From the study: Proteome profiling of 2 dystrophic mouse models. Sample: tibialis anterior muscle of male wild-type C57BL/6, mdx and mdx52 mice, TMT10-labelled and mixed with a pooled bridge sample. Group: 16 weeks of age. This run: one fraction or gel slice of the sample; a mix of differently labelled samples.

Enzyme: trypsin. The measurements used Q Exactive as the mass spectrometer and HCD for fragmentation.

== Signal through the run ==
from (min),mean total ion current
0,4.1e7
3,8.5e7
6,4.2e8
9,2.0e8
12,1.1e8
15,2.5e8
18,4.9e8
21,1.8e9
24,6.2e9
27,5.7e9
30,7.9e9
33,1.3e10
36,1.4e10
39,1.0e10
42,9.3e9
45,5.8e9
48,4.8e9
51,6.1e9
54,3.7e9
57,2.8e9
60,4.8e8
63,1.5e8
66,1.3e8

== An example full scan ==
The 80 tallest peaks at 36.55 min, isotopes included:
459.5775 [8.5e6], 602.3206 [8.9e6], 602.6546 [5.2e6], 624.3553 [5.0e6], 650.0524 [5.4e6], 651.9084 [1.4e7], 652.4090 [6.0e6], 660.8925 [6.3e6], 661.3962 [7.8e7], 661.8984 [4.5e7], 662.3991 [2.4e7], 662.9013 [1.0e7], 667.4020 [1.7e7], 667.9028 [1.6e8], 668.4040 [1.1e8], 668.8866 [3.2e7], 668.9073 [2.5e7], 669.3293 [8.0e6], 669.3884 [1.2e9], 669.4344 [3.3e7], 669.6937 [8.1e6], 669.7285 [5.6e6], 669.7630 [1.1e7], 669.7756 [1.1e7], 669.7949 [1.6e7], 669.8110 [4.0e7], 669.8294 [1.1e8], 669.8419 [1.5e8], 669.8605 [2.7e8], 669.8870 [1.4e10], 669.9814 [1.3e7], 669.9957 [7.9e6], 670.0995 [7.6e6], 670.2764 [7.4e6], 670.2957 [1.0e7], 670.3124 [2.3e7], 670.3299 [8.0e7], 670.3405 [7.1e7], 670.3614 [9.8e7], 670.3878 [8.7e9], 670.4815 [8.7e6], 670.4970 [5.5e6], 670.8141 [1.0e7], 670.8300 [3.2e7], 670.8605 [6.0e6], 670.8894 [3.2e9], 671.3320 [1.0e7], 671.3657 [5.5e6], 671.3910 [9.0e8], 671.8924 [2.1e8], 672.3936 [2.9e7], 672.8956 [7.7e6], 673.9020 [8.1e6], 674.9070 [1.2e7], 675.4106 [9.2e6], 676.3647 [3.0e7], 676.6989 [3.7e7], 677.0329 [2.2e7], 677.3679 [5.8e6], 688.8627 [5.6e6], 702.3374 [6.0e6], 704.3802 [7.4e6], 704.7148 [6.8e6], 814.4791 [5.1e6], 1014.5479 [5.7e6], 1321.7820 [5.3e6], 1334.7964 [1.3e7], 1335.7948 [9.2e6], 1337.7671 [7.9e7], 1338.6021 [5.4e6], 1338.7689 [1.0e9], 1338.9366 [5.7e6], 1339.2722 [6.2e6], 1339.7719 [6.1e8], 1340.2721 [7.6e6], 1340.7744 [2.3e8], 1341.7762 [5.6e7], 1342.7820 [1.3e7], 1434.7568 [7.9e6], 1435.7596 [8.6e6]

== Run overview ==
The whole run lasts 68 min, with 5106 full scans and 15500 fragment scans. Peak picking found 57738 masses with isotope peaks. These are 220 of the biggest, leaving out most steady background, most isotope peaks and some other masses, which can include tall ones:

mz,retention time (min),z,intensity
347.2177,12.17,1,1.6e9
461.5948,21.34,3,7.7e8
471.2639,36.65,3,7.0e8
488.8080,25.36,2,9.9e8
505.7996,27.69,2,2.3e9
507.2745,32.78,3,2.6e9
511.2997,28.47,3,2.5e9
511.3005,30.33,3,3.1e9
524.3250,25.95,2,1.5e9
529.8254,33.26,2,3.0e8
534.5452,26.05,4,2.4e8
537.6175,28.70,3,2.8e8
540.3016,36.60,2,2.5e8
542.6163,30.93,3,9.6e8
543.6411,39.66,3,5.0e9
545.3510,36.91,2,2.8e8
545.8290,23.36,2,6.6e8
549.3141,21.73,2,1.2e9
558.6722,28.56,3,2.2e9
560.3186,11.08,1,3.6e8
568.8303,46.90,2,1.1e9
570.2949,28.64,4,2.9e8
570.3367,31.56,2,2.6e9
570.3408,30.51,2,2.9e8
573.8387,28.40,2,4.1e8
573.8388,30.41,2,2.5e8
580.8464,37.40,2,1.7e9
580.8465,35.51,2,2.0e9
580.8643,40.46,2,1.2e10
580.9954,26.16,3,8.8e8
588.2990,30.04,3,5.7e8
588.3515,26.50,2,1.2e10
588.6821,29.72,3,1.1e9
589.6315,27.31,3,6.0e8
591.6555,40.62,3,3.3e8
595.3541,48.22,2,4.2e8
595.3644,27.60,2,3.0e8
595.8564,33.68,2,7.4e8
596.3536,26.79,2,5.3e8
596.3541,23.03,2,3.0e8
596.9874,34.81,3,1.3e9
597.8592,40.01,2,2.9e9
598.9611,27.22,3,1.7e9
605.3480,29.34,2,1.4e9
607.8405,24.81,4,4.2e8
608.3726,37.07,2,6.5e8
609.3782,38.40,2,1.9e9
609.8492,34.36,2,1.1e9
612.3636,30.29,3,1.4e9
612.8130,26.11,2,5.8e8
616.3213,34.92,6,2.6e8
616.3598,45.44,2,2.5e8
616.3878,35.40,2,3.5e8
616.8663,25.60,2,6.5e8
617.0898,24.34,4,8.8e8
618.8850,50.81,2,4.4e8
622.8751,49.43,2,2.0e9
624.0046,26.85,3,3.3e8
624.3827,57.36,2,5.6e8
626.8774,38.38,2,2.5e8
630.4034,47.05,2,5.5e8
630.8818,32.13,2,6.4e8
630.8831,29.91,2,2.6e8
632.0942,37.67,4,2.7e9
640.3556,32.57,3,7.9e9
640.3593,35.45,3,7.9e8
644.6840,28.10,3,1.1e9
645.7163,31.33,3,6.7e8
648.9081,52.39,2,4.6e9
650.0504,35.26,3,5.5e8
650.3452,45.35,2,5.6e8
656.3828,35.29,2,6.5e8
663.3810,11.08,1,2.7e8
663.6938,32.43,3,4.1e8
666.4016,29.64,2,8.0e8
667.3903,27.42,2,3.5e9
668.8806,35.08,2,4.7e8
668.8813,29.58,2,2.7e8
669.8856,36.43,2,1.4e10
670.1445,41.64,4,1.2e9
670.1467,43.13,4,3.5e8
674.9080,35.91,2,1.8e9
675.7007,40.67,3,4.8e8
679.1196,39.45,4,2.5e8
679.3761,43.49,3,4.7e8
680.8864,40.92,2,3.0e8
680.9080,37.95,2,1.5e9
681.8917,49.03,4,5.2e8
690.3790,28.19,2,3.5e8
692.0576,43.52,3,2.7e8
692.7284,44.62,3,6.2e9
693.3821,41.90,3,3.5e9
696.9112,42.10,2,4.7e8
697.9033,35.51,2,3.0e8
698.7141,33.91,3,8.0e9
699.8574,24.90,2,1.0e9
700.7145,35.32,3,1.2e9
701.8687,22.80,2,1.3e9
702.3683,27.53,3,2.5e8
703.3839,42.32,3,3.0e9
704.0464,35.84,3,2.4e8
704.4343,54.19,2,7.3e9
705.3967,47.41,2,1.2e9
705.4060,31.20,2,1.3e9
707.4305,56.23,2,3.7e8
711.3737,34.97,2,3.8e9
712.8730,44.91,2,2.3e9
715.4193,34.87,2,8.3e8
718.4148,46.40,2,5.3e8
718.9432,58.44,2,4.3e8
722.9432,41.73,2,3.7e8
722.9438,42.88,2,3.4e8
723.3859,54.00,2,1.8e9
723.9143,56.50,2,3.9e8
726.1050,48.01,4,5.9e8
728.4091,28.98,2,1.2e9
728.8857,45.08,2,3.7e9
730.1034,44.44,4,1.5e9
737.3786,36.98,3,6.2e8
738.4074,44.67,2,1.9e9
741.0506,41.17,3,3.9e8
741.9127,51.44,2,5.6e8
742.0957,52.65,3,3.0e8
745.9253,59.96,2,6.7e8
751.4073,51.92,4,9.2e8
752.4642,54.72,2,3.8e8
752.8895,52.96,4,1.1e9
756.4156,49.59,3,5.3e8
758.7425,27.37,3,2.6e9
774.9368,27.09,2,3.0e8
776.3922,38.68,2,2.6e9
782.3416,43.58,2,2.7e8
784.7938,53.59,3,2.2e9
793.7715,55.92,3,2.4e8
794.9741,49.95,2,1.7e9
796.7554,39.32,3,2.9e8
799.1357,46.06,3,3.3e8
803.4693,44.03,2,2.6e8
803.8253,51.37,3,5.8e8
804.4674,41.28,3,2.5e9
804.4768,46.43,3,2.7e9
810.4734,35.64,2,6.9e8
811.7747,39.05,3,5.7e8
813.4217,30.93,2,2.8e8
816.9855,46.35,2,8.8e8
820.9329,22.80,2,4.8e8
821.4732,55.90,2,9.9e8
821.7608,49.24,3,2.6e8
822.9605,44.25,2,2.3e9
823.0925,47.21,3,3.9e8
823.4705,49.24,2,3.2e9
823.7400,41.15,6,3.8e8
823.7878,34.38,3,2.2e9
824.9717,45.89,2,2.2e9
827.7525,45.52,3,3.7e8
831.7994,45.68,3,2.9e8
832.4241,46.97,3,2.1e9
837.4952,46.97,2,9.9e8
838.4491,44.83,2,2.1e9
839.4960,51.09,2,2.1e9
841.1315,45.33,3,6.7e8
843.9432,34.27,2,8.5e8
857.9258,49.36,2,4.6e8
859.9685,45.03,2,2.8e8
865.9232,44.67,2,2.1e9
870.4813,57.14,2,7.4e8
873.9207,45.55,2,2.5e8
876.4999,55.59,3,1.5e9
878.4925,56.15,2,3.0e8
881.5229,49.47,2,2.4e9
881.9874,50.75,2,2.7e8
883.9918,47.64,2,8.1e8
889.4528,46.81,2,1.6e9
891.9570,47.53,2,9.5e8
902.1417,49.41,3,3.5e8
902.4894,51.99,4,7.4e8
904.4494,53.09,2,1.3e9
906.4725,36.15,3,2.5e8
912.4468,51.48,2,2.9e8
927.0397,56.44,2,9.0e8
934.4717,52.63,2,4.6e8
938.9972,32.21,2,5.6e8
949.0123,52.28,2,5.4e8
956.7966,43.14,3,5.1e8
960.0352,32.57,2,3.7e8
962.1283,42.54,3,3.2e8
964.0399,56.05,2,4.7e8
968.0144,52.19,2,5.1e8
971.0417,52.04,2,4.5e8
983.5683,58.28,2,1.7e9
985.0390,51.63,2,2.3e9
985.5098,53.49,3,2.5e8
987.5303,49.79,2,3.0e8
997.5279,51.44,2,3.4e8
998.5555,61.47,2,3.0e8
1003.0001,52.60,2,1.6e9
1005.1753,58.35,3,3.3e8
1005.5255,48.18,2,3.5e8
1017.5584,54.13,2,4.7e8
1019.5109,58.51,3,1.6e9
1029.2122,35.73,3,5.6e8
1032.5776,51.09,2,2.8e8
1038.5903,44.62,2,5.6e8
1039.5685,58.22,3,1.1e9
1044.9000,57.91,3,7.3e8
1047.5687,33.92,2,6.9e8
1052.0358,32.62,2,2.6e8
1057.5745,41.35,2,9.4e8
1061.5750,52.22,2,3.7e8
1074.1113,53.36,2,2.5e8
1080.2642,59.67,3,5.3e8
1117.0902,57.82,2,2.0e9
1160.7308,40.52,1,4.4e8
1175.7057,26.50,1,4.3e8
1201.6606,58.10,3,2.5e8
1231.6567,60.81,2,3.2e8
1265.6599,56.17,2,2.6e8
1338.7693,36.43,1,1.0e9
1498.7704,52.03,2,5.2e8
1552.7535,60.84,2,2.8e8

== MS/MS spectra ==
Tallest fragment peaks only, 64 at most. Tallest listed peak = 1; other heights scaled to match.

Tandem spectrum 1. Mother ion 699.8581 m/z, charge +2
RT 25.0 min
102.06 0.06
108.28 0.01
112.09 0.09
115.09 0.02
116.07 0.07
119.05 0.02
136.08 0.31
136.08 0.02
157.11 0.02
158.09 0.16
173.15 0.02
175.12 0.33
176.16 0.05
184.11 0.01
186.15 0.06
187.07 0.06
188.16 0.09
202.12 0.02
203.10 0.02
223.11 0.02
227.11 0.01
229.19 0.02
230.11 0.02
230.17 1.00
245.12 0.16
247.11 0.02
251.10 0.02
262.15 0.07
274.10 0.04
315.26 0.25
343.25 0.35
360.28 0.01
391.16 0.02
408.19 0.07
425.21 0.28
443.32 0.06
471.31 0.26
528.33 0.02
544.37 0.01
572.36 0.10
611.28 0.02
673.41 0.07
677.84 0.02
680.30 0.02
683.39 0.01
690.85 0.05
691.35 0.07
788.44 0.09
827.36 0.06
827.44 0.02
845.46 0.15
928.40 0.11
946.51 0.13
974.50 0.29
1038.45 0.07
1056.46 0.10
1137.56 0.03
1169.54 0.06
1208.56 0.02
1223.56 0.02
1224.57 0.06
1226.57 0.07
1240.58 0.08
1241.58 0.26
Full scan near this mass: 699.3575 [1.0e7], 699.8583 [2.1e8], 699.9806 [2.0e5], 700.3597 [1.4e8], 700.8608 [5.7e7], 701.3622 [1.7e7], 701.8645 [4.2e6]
Likeliest peptide: (tmt)-LQTESGEYSR (prob. 0.99)
Annotation:
tag ion: 230.17
b1: 343.25
y1: 175.12
imm. Y: 136.08
b7: 974.50
y3: 425.21
b2: 471.31
a1: 315.26
y1-NH3: 158.09
y2-NH3: 245.12
b6: 845.46
a7: 946.51
y8: 928.40
y9: 1056.46
b3: 572.36
imm. R-NH3: 112.09
b5: 788.44
y3-NH3: 408.19
parent-H2O++ isotope: 691.35
y9-H2O: 1038.45
y2: 262.15
a2: 443.32
int(GE): 187.07
y7: 827.36
imm. E: 102.06
parent-H2O++: 690.85
int(ESG): 274.10
b8: 1137.56
int(YS-CO): 223.11
int(YS): 251.10
y5: 611.28
y1-H2O: 157.11
int(QT): 230.11
b6-H2O: 827.44
int(QT-CO): 202.12
y6-H2O: 680.30
b4-H2O: 683.39
a3: 544.37

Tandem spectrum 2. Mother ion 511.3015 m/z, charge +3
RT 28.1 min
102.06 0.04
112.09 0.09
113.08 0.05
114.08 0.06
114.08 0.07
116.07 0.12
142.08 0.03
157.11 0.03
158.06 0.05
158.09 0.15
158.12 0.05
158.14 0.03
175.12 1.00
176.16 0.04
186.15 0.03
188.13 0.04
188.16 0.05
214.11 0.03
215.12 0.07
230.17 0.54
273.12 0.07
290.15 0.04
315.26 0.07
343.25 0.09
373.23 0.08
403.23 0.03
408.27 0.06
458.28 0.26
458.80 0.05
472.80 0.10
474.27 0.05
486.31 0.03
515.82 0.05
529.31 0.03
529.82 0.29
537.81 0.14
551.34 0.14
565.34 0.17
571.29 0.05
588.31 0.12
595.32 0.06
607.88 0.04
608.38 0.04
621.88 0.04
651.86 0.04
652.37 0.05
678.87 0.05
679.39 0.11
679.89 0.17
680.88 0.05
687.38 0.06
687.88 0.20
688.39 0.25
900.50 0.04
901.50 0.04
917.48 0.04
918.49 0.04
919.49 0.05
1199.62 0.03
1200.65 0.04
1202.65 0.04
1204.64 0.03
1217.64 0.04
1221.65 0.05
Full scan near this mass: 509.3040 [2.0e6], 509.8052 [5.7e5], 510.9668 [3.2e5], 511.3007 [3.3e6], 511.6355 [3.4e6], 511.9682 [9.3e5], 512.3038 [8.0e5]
Likeliest peptide: (tmt)-LDK(tmt)ENAIDR (prob. 0.50); alternatively (tmt)-LDK(tmt)ENALDR (prob. 0.50)
Mass alone cannot separate the I and L versions.
Annotation (first sequence):
y1: 175.12
tag ion: 230.17
b5++: 529.82
b2: 458.28
b8++ isotope: 679.89
b6++: 565.34
y1-NH3: 158.09
y7++: 537.81
y5: 588.31
b8++: 679.39
b4++: 472.80
b1: 343.25
imm. R-NH3: 112.09
y2-NH3: 273.12
a1: 315.26
y8++: 595.32
b3++: 408.27
y4: 474.27
y5-NH3: 571.29
y2: 290.15
imm. E: 102.06
b7++: 621.88
y3: 403.23
y1-H2O: 157.11

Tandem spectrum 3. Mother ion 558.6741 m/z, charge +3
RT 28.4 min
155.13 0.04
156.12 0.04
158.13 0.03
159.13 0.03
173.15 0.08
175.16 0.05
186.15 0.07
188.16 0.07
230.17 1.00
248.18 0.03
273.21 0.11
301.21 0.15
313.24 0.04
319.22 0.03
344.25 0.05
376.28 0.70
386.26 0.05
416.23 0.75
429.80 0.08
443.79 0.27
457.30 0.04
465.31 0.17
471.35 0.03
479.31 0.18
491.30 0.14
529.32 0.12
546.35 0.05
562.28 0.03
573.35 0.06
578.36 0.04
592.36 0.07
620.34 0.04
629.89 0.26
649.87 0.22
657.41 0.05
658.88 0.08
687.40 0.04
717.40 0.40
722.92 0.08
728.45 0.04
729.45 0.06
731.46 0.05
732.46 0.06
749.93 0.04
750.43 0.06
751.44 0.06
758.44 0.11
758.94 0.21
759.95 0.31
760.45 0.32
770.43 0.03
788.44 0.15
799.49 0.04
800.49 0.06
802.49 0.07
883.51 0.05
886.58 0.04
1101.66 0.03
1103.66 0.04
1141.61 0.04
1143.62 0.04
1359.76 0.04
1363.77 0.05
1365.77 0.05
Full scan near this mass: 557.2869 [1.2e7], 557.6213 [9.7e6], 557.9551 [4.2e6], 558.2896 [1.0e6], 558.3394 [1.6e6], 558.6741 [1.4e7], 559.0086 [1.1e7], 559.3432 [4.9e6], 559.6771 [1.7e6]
Likeliest peptide: (tmt)-ADIK(tmt)APEDK(tmt) (prob. 0.99)
Annotation:
tag ion: 230.17
b2: 416.23
y1: 376.28
y4: 717.40
b4++: 443.79
y7++: 629.89
b8++: 649.87
b5++: 479.31
b1: 301.21
y5: 788.44
y2: 491.30
b3: 529.32
a1: 273.21
b7++: 592.36
y6++: 573.35
int(DIK(tmt)A): 657.41
b4: 886.58
y8++: 687.40
y3: 620.34
int(IK(tmt)): 471.35
y5-H2O: 770.43

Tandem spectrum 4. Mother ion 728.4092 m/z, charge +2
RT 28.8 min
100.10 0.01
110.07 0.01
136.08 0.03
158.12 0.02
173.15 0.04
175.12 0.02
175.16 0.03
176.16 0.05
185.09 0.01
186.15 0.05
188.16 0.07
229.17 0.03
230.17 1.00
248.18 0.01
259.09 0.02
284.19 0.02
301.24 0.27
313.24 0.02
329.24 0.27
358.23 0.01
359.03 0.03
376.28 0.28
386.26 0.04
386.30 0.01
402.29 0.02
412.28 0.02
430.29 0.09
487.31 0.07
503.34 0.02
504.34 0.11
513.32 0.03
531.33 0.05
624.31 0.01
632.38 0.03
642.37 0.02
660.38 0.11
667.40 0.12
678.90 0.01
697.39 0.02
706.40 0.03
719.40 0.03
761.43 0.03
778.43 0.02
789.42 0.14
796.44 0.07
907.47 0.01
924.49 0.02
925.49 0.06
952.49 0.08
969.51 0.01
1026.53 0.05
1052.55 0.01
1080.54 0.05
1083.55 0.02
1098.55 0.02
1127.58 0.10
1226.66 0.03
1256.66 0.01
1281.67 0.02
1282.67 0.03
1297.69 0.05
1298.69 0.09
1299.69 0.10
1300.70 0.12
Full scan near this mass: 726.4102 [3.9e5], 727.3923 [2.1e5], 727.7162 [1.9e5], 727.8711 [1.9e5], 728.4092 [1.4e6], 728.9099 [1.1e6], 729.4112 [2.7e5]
Likeliest peptide: (tmt)-VTTEEYQK(tmt) (prob. 0.99)
Annotation:
tag ion: 230.17
y1: 376.28
b1: 329.24
a1: 301.24
b5: 789.42
y3: 667.40
b4: 660.38
y2: 504.34
y7: 1127.58
b2: 430.29
b6: 952.49
y4: 796.44
y2-NH3: 487.31
y5: 925.49
y6: 1026.53
b3: 531.33
b7: 1080.54
imm. Y: 136.08
a4: 632.38
a5: 761.43
parent-H2O++: 719.40
b3-H2O: 513.32
a2: 402.29
b4-H2O: 642.37
a6: 924.49
b2-H2O: 412.28
a3: 503.34
int(EE): 259.09
y4-H2O: 778.43
y5-H2O: 907.47
a7: 1052.55

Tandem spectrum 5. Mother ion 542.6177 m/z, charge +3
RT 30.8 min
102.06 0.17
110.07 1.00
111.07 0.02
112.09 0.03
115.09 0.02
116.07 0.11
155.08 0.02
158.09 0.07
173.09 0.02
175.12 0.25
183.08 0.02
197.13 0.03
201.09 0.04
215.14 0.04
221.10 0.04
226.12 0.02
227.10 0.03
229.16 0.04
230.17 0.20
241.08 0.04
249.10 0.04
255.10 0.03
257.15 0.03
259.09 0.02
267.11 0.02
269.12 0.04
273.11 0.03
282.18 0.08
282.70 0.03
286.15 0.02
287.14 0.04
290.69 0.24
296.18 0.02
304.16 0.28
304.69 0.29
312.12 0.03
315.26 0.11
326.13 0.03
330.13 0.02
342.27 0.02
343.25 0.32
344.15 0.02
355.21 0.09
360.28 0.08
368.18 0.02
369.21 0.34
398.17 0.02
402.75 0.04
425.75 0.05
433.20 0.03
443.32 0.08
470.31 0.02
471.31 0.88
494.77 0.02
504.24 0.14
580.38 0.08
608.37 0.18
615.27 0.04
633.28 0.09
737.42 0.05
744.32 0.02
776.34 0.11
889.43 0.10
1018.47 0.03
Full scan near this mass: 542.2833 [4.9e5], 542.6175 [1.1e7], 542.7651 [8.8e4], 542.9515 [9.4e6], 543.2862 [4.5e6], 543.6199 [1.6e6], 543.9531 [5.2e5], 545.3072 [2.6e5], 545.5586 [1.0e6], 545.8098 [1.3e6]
Likeliest peptide: (tmt)-IQHELE(me)EAEER (prob. 0.45); alternatively (tmt)-LQHELE(me)EAEER (prob. 0.45)
Mass alone cannot separate the I and L versions.
Annotation (first sequence):
imm. H: 110.07
b2: 471.31
b4++: 369.21
b1: 343.25
b3++: 304.69
y2: 304.16
y1: 175.12
tag ion: 230.17
b3: 608.37
imm. E: 102.06
y4: 504.24
a1: 315.26
y6: 776.34
y7: 889.43
y5: 633.28
a3: 580.38
a2: 443.32
y1-NH3: 158.09
b5++: 425.75
b4: 737.42
int(HE-H2O): 249.10
y2-NH3: 287.14
y5-H2O: 615.27
int(EA): 201.09
int(EE-H2O): 241.08
int(LE(me)-CO): 229.16
int(LE(me)): 257.15
int(E(me)E-H2O): 255.10
int(E(me)E): 273.11
imm. R-NH3: 112.09
int(EAE-H2O): 312.12
y3: 433.20
int(E(me)EA-H2O): 326.13
y8: 1018.47
b3-NH3++: 296.18
int(HE): 267.11
y2-H2O: 286.15
int(E(me)EA): 344.15
int(EA-H2O): 183.08
int(EE): 259.09
int(EA-CO): 173.09
int(EAE): 330.13

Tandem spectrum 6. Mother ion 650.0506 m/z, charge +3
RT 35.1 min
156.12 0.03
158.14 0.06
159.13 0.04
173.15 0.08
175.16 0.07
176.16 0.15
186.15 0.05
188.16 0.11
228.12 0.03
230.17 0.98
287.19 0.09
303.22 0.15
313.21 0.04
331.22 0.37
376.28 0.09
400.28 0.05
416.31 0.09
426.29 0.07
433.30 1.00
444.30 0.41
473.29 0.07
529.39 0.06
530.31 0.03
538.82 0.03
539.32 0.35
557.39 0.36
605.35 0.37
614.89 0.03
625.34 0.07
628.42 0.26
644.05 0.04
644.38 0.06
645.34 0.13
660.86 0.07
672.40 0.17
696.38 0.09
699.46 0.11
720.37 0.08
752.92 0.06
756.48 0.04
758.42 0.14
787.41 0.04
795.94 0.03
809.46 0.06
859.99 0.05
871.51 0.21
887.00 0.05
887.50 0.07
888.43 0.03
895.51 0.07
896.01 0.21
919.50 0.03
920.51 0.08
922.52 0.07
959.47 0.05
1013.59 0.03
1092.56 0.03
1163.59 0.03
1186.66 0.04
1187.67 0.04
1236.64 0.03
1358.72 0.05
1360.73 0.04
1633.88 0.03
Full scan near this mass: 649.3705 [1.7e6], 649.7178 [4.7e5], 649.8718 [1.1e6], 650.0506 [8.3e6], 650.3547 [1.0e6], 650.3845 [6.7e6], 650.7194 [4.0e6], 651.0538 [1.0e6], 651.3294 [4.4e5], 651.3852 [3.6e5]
Likeliest peptide: (tmt)-TLLAAGDK(tmt)DGDGK(tmt) (prob. 0.99)
Annotation:
y2: 433.30
tag ion: 230.17
b2: 444.30
b1: 331.22
y4: 605.35
b3: 557.39
y6++: 539.32
b4: 628.42
b7: 871.51
b9++: 672.40
a1: 303.22
b11++: 758.42
int(GDK(tmt)D): 645.34
b5: 699.46
a2: 416.31
y10++: 696.38
y1: 376.28
y5: 720.37
y9++: 660.86
y8++: 625.34
b2-H2O: 426.29
int(DK(tmt)): 473.29
y11++: 752.92
parent-NH3+++: 644.38
a3: 529.39
y12++: 809.46
parent-H2O+++: 644.05
b6: 756.48
b8++: 614.89
y3-H2O: 530.31

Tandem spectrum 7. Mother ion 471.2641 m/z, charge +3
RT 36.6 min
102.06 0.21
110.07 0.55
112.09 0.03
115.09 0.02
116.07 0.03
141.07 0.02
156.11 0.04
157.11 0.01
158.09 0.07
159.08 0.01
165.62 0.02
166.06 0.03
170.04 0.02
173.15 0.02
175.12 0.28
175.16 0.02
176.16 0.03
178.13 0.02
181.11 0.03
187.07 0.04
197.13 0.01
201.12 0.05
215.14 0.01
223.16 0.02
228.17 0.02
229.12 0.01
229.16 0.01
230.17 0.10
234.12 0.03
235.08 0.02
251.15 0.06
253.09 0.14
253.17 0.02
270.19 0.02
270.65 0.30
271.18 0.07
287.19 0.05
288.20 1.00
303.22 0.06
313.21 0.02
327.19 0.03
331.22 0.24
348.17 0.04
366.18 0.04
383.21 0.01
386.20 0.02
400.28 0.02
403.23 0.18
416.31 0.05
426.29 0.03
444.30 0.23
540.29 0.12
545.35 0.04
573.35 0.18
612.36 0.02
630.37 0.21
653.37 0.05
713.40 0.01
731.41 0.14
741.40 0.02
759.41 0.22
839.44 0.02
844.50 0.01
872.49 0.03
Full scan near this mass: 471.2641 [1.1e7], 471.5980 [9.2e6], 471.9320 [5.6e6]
Likeliest peptide: (tmt)-TLEGELHDLR (prob. 0.99)
Annotation:
y2: 288.20
imm. H: 110.07
y4++: 270.65
y1: 175.12
b1: 331.22
b2: 444.30
b5: 759.41
b4: 630.37
imm. E: 102.06
b3: 573.35
y3: 403.23
int(HD): 253.09
a5: 731.41
y4: 540.29
tag ion: 230.17
y2-NH3: 271.18
y1-NH3: 158.09
int(LH): 251.15
a1: 303.22
y5: 653.37
a2: 416.31
int(DL-CO): 201.12
a3: 545.35
int(EG): 187.07
int(LHD): 366.18
b2-H2O: 426.29
imm. R-NH3: 112.09
b6: 872.49
y5++: 327.19
y7: 839.44
int(LH-CO): 223.16
y3-NH3: 386.20
y2-H2O: 270.19
b5-H2O: 741.40
b4-H2O: 612.36
y1-H2O: 157.11
a6: 844.50
int(EG-CO): 159.08
int(DL): 229.12

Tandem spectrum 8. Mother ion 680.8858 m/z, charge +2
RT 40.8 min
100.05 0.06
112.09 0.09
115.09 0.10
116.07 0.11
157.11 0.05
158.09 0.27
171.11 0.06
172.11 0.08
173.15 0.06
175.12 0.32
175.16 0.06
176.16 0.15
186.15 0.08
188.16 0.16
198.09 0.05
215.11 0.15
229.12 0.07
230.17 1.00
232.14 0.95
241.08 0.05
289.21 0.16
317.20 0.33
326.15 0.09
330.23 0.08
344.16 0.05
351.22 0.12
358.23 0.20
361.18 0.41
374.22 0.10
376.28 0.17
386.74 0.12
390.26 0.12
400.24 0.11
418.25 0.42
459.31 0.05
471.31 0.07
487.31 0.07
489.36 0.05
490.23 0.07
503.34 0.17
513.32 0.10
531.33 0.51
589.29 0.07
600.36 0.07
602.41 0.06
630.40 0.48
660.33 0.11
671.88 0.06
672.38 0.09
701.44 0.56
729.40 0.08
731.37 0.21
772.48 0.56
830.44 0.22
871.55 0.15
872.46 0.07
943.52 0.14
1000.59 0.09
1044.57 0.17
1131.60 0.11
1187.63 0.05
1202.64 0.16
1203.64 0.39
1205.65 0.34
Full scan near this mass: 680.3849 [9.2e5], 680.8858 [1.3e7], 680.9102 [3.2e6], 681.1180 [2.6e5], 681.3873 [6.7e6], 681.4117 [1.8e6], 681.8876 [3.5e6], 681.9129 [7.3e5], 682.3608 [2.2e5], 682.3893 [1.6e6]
Likeliest peptide: (tmt)-STIVAAVEEGR (prob. 0.99)
Annotation:
tag ion: 230.17
y2: 232.14
b6: 772.48
b5: 701.44
b3: 531.33
b4: 630.40
b2: 418.25
y3: 361.18
b1: 317.20
y1: 175.12
y1-NH3: 158.09
y8: 830.44
y7: 731.37
a3: 503.34
y10: 1044.57
a1: 289.21
b7: 871.55
y2-NH3: 215.11
y9: 943.52
a2: 390.26
y6: 660.33
b2-H2O: 400.24
b3-H2O: 513.32
imm. R-NH3: 112.09
b8: 1000.59
parent-H2O++ isotope: 672.38
int(VE): 229.12
y4: 490.23
y5: 589.29
int(VA): 171.11
parent-H2O++: 671.88
a4: 602.41
y3-NH3: 344.16
y1-H2O: 157.11

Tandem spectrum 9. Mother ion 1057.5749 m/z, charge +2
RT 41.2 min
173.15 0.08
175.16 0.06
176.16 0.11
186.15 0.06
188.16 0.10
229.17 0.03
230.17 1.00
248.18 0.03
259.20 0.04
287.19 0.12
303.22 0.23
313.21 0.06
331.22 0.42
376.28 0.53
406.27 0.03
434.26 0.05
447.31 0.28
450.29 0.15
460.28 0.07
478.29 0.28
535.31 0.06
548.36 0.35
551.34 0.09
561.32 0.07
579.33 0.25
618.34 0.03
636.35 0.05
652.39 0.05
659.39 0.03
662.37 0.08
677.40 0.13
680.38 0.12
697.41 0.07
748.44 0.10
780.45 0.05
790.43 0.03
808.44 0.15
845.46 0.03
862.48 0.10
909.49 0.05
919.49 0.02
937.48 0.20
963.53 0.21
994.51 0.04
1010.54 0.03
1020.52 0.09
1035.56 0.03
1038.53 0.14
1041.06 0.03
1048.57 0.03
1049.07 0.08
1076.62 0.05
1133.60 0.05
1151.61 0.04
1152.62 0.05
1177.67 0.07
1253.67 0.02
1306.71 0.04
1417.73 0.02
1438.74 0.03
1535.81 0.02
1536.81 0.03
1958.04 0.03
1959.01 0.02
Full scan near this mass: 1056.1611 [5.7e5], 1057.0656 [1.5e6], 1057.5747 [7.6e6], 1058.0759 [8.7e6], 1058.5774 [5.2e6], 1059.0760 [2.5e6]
Likeliest peptide: (tmt)-TFTTQETITNAETAK(tmt) (prob. 0.99)
Annotation:
tag ion: 230.17
y1: 376.28
b1: 331.22
y3: 548.36
b2: 478.29
y2: 447.31
b3: 579.33
a1: 303.22
y7: 963.53
b6: 937.48
b5: 808.44
a2: 450.29
b7: 1038.53
y4: 677.40
b4: 680.38
y6: 862.48
y5: 748.44
a3: 551.34
b7-H2O: 1020.52
b4-H2O: 662.37
parent-NH3++: 1049.07
b2-H2O: 460.28
y9: 1177.67
b3-H2O: 561.32
a6: 909.49
a4: 652.39
y8: 1076.62
b8 isotope: 1152.62
a5: 780.45
b8-H2O: 1133.60
b8: 1151.61
y10: 1306.71
b5-H2O: 790.43
y4-H2O: 659.39
y6-NH3: 845.46
y12 isotope: 1536.81
a7: 1010.54
parent-H2O++: 1048.57
y11-NH3: 1417.73
y12: 1535.81

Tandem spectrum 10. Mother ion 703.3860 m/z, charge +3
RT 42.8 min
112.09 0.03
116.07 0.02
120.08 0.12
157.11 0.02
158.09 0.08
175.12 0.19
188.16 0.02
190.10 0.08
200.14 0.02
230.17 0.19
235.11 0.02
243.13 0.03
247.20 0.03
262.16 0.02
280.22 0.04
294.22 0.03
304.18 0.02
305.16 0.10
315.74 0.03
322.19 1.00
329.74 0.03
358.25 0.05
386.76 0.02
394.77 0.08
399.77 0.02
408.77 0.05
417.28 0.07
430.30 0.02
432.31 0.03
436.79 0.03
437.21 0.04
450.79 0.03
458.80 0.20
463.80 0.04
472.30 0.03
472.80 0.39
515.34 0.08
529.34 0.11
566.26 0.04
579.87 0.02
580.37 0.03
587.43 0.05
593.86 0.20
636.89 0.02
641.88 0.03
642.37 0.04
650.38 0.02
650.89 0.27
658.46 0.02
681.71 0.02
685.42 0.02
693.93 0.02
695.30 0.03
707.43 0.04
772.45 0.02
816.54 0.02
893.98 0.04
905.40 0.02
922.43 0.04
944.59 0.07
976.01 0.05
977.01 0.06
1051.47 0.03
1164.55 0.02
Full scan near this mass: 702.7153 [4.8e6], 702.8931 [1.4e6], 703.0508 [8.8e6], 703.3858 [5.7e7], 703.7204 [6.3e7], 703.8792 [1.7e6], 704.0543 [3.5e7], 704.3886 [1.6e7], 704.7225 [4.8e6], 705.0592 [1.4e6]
Likeliest peptide: (tmt)-K(tmt)AGTQIENIEEDFR (prob. 0.99)
Annotation:
y2: 322.19
b5++: 472.80
b8++: 650.89
b7++: 593.86
y1: 175.12
tag ion: 230.17
imm. F: 120.08
b6++: 529.34
y2-NH3: 305.16
y1-NH3: 158.09
b5: 944.59
b4++: 408.77
b3++: 358.25
b1: 587.43
b5-H2O++: 463.80
y7: 922.43
y4: 566.26
b8-NH3++: 642.37
b12++: 893.98
y3: 437.21
b9++: 707.43
y8: 1051.47
b2++: 329.74
b1++: 294.22
imm. R-NH3: 112.09
int(IE): 243.13
y5: 695.30
b8-H2O++: 641.88
y9: 1164.55
b4-H2O++: 399.77
b4: 816.54
y2-H2O: 304.18
y1-H2O: 157.11
b2: 658.46
y7-NH3: 905.40

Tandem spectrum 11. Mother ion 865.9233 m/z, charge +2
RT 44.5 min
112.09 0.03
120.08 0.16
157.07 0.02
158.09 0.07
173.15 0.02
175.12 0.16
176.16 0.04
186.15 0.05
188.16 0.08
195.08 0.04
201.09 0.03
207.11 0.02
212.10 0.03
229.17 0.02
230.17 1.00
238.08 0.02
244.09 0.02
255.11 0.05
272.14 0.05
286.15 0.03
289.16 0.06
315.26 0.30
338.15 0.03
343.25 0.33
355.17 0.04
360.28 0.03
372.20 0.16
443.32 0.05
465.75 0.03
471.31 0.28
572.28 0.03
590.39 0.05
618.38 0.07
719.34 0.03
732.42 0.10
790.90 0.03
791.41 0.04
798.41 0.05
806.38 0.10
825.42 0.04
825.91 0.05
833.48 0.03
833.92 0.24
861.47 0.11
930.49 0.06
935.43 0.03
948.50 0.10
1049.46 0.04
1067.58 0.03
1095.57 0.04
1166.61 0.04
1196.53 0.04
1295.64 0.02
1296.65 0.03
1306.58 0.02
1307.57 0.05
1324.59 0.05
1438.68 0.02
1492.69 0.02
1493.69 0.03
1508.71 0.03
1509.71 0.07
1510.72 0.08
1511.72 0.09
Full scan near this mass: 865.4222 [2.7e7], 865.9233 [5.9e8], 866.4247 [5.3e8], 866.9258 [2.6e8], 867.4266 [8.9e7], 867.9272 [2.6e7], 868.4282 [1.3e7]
Likeliest peptide: (tmt)-IQFNESFAEM(ox)NR (prob. 0.99)
Annotation:
tag ion: 230.17
b1: 343.25
a1: 315.26
b2: 471.31
parent-CH4SO++: 833.92
imm. F: 120.08
y1: 175.12
y3-CH4SO: 372.20
b5: 861.47
y7-CH4SO: 806.38
b6: 948.50
b4: 732.42
b3: 618.38
y1-NH3: 158.09
b6-H2O: 930.49
y2: 289.16
y11-CH4SO: 1324.59
y2-NH3: 272.14
a3: 590.39
a2: 443.32
y9-CH4SO: 1049.46
b8: 1166.61
y10-CH4SO: 1196.53
b7: 1095.57
imm. R-NH3: 112.09
a5: 833.48
y8-CH4SO: 935.43
y6-CH4SO: 719.34
y5-CH4SO: 572.28
a7: 1067.58
b9 isotope: 1296.65
int(AE): 201.09
b9: 1295.64
int(NE): 244.09

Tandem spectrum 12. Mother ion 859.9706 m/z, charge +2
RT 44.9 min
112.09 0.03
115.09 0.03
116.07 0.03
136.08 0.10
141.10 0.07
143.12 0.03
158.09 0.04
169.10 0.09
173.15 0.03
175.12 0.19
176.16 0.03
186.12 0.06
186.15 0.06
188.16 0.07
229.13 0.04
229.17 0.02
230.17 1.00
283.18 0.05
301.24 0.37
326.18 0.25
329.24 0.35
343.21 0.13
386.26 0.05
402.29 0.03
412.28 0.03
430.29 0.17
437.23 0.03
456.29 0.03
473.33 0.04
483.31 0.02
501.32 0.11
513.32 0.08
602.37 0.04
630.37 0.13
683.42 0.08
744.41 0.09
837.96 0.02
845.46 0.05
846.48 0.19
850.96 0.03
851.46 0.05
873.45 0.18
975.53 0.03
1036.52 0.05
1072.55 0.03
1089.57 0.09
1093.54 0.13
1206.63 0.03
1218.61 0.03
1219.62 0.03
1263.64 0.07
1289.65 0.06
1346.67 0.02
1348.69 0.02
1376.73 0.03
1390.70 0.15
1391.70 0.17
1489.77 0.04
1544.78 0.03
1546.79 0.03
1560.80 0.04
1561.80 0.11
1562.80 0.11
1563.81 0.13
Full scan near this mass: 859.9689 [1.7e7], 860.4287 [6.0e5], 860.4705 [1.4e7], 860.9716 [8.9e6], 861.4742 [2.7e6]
Likeliest peptide: (tmt)-VTAENEYGIGLPAR (prob. 0.99)
Annotation:
tag ion: 230.17
a1: 301.24
b1: 329.24
y3-NH3: 326.18
y1: 175.12
y8: 846.48
b6: 873.45
b2: 430.29
y13 isotope: 1391.70
y13: 1390.70
y3: 343.21
b4: 630.37
b8: 1093.54
b3: 501.32
imm. Y: 136.08
y10: 1089.57
b5: 744.41
int(PA): 169.10
y5: 513.32
y7: 683.42
int(PA-CO): 141.10
b10: 1263.64
y12: 1289.65
parent-NH3++: 851.46
b7: 1036.52
a6: 845.46
y2-NH3: 229.13
a3: 473.33
y1-NH3: 158.09
a4: 602.37
b9: 1206.63
y11 isotope: 1219.62
imm. R-NH3: 112.09
y11: 1218.61
y9: 975.53
b11: 1376.73
y10-NH3: 1072.55
y4: 456.29
parent-H2O++: 850.96
b2-H2O: 412.28
a2: 402.29
b3-H2O: 483.31

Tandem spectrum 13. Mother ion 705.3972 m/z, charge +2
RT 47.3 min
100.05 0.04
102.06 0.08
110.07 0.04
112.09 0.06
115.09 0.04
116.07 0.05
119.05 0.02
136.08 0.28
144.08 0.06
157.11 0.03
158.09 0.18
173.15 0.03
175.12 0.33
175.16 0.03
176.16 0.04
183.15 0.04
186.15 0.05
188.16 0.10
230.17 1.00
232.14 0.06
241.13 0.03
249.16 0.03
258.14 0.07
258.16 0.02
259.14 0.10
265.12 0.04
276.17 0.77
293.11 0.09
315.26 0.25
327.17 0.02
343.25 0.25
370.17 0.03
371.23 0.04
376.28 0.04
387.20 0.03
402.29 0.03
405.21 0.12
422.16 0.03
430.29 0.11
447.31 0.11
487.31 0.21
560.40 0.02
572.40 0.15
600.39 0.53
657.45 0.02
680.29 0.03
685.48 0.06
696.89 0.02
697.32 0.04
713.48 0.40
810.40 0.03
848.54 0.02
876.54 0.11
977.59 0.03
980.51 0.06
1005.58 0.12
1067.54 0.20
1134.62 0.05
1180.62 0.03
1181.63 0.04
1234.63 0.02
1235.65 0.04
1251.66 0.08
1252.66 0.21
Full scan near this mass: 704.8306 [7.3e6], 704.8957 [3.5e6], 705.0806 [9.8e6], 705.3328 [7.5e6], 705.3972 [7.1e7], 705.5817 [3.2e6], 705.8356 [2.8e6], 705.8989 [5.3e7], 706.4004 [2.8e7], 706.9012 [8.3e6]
Likeliest peptide: (tmt)-ISGLIYEETR (prob. 0.99)
Annotation:
tag ion: 230.17
y2: 276.17
b4: 600.39
b5: 713.48
y1: 175.12
imm. Y: 136.08
b1: 343.25
a1: 315.26
b3: 487.31
y9: 1067.54
y1-NH3: 158.09
a4: 572.40
y3: 405.21
b7: 1005.58
b6: 876.54
b2: 430.29
y2-NH3: 259.14
int(YE): 293.11
imm. E: 102.06
int(SGL): 258.14
a5: 685.48
imm. R-NH3: 112.09
y8: 980.51
b8: 1134.62
y5: 697.32
int(YE-CO): 265.12
int(SGLI): 371.23
y5-NH3: 680.29
y3-H2O: 387.20
y6: 810.40
int(YEE): 422.16
a2: 402.29
y1-H2O: 157.11
a7: 977.59
a6: 848.54
y2-H2O: 258.16

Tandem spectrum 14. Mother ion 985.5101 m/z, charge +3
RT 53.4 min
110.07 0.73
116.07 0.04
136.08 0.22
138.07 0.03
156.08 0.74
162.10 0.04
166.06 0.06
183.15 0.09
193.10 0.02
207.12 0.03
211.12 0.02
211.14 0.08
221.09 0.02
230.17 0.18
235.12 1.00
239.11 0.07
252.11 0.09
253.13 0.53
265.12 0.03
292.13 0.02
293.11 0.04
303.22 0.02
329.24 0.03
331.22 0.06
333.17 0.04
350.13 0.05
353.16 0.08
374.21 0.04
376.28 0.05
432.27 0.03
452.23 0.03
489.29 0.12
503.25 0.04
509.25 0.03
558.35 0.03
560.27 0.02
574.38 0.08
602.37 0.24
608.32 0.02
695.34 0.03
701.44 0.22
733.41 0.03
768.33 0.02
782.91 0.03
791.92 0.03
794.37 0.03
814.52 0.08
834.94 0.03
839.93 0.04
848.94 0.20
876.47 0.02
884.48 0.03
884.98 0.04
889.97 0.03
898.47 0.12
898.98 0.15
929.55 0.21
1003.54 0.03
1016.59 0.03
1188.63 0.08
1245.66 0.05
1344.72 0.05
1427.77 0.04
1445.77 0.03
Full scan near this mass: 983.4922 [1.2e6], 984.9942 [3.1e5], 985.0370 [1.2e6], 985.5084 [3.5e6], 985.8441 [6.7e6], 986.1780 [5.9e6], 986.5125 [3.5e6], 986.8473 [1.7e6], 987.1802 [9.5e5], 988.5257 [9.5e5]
Likeliest peptide: (tmt)-TTGIVLDSGDGVTHNVPIYEGYALPH (prob. 0.99)
Annotation:
y2-H2O: 235.12
y1: 156.08
imm. H: 110.07
y2: 253.13
b4: 602.37
imm. Y: 136.08
b5: 701.44
b7: 929.55
b15++: 848.94
tag ion: 230.17
b16++ isotope: 898.98
b3: 489.29
b16++: 898.47
int(PI-CO): 183.15
int(HN): 252.11
b6: 814.52
int(THN): 353.16
int(PI): 211.14
b10: 1188.63
a4: 574.38
int(TH): 239.11
b1: 331.22
int(YEG): 350.13
b11: 1245.66
b12: 1344.72
int(PIY): 374.21
int(PIYE): 503.25
int(YE): 293.11
b13-H2O: 1427.77
b15-H2O++: 839.93
b13: 1445.77
b2: 432.27
int(VTHN): 452.23
b14++: 791.92
b16-NH3++: 889.97
b14-H2O++: 782.91
y1-H2O: 138.07
b8: 1016.59
b18++: 1003.54
int(YE-CO): 265.12
int(PIYEG): 560.27
int(TH-CO): 211.12
int(GY): 221.09
a1: 303.22
int(GY-CO): 193.10
int(GYA): 292.13

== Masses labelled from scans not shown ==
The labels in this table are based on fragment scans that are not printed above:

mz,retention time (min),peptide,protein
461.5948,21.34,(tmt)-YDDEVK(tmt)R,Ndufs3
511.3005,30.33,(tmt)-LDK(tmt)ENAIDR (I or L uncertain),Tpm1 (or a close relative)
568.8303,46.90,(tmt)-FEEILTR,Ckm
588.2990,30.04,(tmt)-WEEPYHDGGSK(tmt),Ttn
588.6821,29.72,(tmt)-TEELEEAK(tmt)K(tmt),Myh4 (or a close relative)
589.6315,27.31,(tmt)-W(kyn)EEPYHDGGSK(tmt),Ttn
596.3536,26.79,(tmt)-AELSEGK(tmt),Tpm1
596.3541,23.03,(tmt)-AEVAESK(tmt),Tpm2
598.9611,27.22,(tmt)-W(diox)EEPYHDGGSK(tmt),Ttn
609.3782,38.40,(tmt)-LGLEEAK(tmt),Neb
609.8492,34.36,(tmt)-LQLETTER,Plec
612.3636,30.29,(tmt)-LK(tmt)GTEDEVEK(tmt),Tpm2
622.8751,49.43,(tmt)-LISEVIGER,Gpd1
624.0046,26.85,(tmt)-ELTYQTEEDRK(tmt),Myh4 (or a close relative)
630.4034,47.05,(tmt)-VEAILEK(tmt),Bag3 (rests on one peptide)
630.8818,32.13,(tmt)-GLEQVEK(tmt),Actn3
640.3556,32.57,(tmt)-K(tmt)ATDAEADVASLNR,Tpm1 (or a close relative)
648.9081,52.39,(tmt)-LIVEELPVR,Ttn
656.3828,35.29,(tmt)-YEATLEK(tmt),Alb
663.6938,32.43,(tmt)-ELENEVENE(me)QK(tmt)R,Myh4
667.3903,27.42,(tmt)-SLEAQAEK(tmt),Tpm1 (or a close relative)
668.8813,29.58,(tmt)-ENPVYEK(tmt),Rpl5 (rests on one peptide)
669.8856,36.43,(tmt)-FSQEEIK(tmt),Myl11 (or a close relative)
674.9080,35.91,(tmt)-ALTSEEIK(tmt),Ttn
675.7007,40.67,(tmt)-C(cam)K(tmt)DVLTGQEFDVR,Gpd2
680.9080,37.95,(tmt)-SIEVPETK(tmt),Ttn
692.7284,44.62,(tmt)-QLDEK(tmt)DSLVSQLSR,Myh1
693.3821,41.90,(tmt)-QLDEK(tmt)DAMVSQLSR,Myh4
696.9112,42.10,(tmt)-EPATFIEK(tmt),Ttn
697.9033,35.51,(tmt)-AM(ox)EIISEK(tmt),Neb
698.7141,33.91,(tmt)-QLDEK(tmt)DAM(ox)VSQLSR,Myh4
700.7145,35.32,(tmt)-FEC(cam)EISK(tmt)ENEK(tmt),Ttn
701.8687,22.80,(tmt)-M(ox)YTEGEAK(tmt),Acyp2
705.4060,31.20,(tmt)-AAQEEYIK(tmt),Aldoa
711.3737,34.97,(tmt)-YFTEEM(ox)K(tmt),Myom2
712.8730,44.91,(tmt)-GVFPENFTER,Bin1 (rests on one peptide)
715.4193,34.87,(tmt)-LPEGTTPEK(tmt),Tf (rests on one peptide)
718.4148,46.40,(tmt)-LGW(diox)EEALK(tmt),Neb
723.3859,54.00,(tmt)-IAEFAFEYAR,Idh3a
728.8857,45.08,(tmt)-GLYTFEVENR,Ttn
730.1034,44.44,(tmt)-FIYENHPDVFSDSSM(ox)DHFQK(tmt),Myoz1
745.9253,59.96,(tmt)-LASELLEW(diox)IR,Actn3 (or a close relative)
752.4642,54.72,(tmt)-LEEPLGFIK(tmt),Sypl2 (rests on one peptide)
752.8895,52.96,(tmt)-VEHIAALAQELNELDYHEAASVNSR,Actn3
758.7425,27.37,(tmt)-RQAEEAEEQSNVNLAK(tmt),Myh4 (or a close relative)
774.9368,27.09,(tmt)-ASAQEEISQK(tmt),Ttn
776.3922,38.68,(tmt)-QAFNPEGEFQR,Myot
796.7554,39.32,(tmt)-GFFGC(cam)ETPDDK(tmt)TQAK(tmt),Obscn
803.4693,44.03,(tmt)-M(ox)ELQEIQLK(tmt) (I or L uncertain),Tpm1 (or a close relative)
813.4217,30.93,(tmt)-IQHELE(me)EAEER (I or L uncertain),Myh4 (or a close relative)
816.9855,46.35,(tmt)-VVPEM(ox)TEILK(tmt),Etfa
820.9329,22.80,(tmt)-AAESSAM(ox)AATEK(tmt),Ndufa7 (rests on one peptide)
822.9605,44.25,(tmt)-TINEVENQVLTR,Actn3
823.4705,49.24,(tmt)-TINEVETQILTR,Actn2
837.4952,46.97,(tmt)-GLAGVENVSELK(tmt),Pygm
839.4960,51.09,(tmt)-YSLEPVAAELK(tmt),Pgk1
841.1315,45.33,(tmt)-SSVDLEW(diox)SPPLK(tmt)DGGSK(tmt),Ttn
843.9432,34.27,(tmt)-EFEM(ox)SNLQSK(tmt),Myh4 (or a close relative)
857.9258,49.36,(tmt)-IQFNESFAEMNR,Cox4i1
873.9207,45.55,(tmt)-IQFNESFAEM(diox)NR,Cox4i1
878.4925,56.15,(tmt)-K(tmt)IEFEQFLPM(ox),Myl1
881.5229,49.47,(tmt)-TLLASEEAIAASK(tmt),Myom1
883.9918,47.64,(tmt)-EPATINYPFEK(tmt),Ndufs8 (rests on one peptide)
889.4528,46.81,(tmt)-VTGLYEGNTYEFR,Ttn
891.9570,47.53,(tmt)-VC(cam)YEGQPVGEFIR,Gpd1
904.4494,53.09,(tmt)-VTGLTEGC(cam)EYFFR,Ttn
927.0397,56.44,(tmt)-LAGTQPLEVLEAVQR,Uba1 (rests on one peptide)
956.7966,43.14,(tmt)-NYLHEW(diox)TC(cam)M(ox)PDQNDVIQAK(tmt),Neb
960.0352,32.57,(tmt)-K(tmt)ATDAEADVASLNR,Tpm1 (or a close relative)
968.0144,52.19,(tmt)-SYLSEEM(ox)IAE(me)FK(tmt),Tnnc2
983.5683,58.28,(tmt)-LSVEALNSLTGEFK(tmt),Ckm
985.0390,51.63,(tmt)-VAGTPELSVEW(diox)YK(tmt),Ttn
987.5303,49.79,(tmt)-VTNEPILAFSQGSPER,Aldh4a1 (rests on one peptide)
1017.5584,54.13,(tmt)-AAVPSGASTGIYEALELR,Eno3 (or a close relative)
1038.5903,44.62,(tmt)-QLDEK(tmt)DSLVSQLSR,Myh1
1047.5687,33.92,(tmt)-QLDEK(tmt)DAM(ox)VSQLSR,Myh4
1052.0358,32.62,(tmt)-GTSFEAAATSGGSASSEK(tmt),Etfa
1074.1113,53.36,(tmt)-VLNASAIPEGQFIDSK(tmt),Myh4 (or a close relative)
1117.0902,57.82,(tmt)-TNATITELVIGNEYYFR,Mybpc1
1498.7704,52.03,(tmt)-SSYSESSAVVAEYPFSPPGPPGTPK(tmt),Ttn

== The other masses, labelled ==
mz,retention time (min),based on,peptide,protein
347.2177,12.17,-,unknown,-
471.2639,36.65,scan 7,(tmt)-TLEGELHDLR,Lmna
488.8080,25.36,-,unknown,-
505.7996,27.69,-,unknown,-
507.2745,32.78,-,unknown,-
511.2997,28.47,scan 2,(tmt)-LDK(tmt)ENAIDR (I or L uncertain),Tpm1 (or a close relative)
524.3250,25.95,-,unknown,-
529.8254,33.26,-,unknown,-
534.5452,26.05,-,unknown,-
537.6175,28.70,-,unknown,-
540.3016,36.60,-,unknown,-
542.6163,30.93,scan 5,(tmt)-IQHELE(me)EAEER (I or L uncertain),Myh4 (or a close relative)
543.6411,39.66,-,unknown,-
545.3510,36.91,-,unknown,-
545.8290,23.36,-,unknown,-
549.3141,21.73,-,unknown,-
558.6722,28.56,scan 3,(tmt)-ADIK(tmt)APEDK(tmt),Atp5f1c
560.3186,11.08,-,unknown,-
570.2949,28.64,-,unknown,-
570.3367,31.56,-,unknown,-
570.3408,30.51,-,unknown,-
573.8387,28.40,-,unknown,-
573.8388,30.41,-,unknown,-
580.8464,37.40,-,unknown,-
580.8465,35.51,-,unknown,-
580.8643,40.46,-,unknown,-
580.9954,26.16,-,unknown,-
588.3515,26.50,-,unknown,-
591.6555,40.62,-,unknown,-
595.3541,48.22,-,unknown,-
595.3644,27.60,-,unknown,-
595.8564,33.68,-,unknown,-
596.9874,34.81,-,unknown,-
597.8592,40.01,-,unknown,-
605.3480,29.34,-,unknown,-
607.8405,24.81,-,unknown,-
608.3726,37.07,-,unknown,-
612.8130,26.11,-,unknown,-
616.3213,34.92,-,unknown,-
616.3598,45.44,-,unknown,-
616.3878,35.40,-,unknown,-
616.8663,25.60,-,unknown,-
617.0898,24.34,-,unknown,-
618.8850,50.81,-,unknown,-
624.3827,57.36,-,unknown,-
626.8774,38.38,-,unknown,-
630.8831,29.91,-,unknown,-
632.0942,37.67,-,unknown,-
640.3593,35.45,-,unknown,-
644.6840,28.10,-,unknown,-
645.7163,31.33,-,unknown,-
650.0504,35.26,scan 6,(tmt)-TLLAAGDK(tmt)DGDGK(tmt),Pvalb
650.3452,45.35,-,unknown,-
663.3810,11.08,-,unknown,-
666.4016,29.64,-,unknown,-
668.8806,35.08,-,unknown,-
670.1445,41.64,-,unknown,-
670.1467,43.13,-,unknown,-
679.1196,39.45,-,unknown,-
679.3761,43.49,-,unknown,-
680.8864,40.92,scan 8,(tmt)-STIVAAVEEGR,Atp2a1 (or a close relative)
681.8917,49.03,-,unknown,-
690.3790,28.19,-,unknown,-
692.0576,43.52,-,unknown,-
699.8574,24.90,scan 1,(tmt)-LQTESGEYSR,Myh1
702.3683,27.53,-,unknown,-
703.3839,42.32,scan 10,(tmt)-K(tmt)AGTQIENIEEDFR,Actn3 (or a close relative)
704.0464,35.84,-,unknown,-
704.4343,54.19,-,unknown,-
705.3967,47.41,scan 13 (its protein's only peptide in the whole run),(tmt)-ISGLIYEETR,H4c1 (rests on one peptide)
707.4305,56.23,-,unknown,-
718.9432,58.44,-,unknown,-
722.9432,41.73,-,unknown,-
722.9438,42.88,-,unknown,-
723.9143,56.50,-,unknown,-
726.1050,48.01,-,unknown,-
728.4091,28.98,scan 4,(tmt)-VTTEEYQK(tmt),Chchd3
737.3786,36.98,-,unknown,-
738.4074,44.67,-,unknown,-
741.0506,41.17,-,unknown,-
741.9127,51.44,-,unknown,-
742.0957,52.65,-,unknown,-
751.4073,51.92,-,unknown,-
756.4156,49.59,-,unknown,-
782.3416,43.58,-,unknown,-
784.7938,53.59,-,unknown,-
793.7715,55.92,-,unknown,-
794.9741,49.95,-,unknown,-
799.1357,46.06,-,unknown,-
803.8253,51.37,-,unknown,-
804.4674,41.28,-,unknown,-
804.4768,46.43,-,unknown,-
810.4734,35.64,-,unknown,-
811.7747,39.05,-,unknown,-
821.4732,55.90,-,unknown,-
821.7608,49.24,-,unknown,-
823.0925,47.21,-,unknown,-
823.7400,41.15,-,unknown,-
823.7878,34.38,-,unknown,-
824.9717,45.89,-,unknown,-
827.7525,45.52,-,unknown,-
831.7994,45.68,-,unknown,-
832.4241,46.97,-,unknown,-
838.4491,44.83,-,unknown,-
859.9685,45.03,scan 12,(tmt)-VTAENEYGIGLPAR,Ttn
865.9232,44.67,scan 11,(tmt)-IQFNESFAEM(ox)NR,Cox4i1
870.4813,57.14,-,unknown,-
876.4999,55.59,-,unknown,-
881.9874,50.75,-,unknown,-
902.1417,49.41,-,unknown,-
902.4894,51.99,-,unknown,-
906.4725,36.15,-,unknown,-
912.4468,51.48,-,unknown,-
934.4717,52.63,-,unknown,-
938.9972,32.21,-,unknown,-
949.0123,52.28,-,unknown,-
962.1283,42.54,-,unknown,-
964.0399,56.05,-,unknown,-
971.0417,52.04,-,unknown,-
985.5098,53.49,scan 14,(tmt)-TTGIVLDSGDGVTHNVPIYEGYALPH,Acta1 (or a close relative)
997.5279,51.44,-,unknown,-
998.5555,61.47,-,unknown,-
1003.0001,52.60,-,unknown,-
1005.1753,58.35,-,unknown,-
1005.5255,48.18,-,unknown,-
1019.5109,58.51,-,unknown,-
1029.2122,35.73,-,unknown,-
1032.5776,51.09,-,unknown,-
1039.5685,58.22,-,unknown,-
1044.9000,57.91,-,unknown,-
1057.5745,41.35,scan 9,(tmt)-TFTTQETITNAETAK(tmt),Gpi
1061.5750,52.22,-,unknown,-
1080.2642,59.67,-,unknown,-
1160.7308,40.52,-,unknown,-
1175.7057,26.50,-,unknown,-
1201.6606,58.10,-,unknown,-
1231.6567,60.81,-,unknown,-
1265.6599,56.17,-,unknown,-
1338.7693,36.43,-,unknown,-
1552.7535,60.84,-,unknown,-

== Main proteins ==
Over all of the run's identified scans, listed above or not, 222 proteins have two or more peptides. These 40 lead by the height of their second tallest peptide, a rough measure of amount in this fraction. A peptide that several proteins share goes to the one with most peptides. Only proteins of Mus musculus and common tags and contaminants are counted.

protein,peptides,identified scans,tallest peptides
"Titin (Ttn, A2ASS6)",212,304,5.6e9 4.6e9 3.7e9
"Tropomyosin alpha-1 chain (Tpm1, P58771)",24,80,7.9e9 3.5e9 3.1e9
"Myosin-4 (Myh4, Q5SX39)",81,164,8.0e9 2.6e9 1.1e9
"Alpha-actinin-3 (Actn3, O88990)",23,42,3.0e9 2.3e9 1.1e9
"Creatine kinase M-type (Ckm, P07310)",10,18,1.7e9 1.1e9 3.9e7
"Myosin-1 (Myh1, Q5SX40)",29,59,6.2e9 1.0e9 1.8e8
"Glycerol-3-phosphate dehydrogenase [NAD(+)], cytoplasmic (Gpd1, P13707)",2,4,2.0e9 9.5e8
"Nebulin (Neb, A0A571BF58)",55,80,1.9e9 5.3e8 5.1e8
"Myosin light chain 1/3, skeletal muscle isoform (Myl1, P05977)",8,22,7.6e8 3.0e8 2.1e8
"Tropomyosin beta chain (Tpm2, P58774)",10,17,1.4e9 3.0e8 2.1e8
"Prelamin-A/C (Lmna, P48678)",7,9,7.0e8 2.8e8 9.4e6
"Electron transfer flavoprotein subunit alpha, mitochondrial (Etfa, Q99LC5)",3,5,8.8e8 2.6e8 1.4e6
"Actin, alpha skeletal muscle (Acta1, P68134)",11,17,7.1e8 2.5e8 2.3e8
"Sarcoplasmic/endoplasmic reticulum calcium ATPase 1 (Atp2a1, Q8R429)",23,26,3.0e8 2.2e8 1.7e8
"Beta-enolase (Eno3, P21550)",8,14,4.7e8 1.5e8 4.6e7
"Plectin (Plec, Q9QXS1)",17,20,1.1e9 1.3e8 3.2e7
"Myosin regulatory light chain 11 (Myl11, P97457)",13,41,1.4e10 1.1e8 8.5e7
"Myosin-binding protein C, fast-type (Mybpc2, Q5XKE0)",15,24,2.1e8 1.1e8 9.9e7
"Obscurin (Obscn, A2AAJ9)",12,14,2.9e8 1.1e8 9.0e7
"Alpha-actinin-2 (Actn2, Q9JI91)",11,15,3.2e9 1.0e8 2.7e7
"Creatine kinase S-type, mitochondrial (Ckmt2, Q6P8J7)",4,7,1.3e8 9.2e7 5.7e6
"Cytochrome b-c1 complex subunit 1, mitochondrial (Uqcrc1, Q9CZ13)",5,8,2.0e9 9.1e7 2.2e7
"Glycogen phosphorylase, muscle form (Pygm, Q9WUB3)",20,24,9.9e8 8.8e7 5.9e7
"Fructose-bisphosphate aldolase A (Aldoa, P05064)",7,7,1.3e9 7.5e7 2.0e7
"Annexin A6 (Anxa6, P14824)",4,6,1.9e9 7.4e7 1.8e7
"Myosin-binding protein C, slow-type (Mybpc1, Q6P6L5)",10,14,2.0e9 6.9e7 2.9e7
"SUN domain-containing protein 2 (Sun2, Q8BJS4)",3,3,9.2e7 6.5e7 9.8e6
"Myosin-2 (Myh2, G3UW82)",8,10,7.9e7 6.0e7 5.6e6
"Eukaryotic translation initiation factor 3 subunit A (Eif3a, P23116)",4,4,9.8e7 6.0e7 2.6e7
"Collagen alpha-1(I) chain (Col1a1, P11087)",8,10,7.5e7 5.8e7 3.5e7
"Albumin (Alb, P07724)",7,7,6.5e8 4.8e7 3.3e7
"Myomesin-1 (Myom1, Q62234)",13,13,2.4e9 4.7e7 2.1e7
"Laminin subunit beta-2 (Lamb2, Q61292)",3,3,8.7e7 4.7e7 1.8e7
"Parvalbumin alpha (Pvalb, P32848)",6,8,5.5e8 4.6e7 3.8e7
"Carbonic anhydrase 3 (Ca3, P16015)",2,2,1.3e8 3.6e7
"14-3-3 protein gamma (Ywhag, P61982)",2,3,7.4e7 3.5e7
"Troponin T, fast skeletal muscle (Tnnt3, Q9QZ47)",9,11,1.5e8 3.4e7 2.0e7
"Glyceraldehyde-3-phosphate dehydrogenase (Gapdh, P16858)",4,7,7.4e7 3.4e7 3.1e7
"ATP synthase F(1) complex catalytic subunit beta, mitochondrial (Atp5f1b, P56480)",6,8,5.0e7 3.2e7 1.0e7
"Adenylate kinase isoenzyme 1 (Ak1, Q9R0Y5)",6,7,4.6e7 3.1e7 1.5e7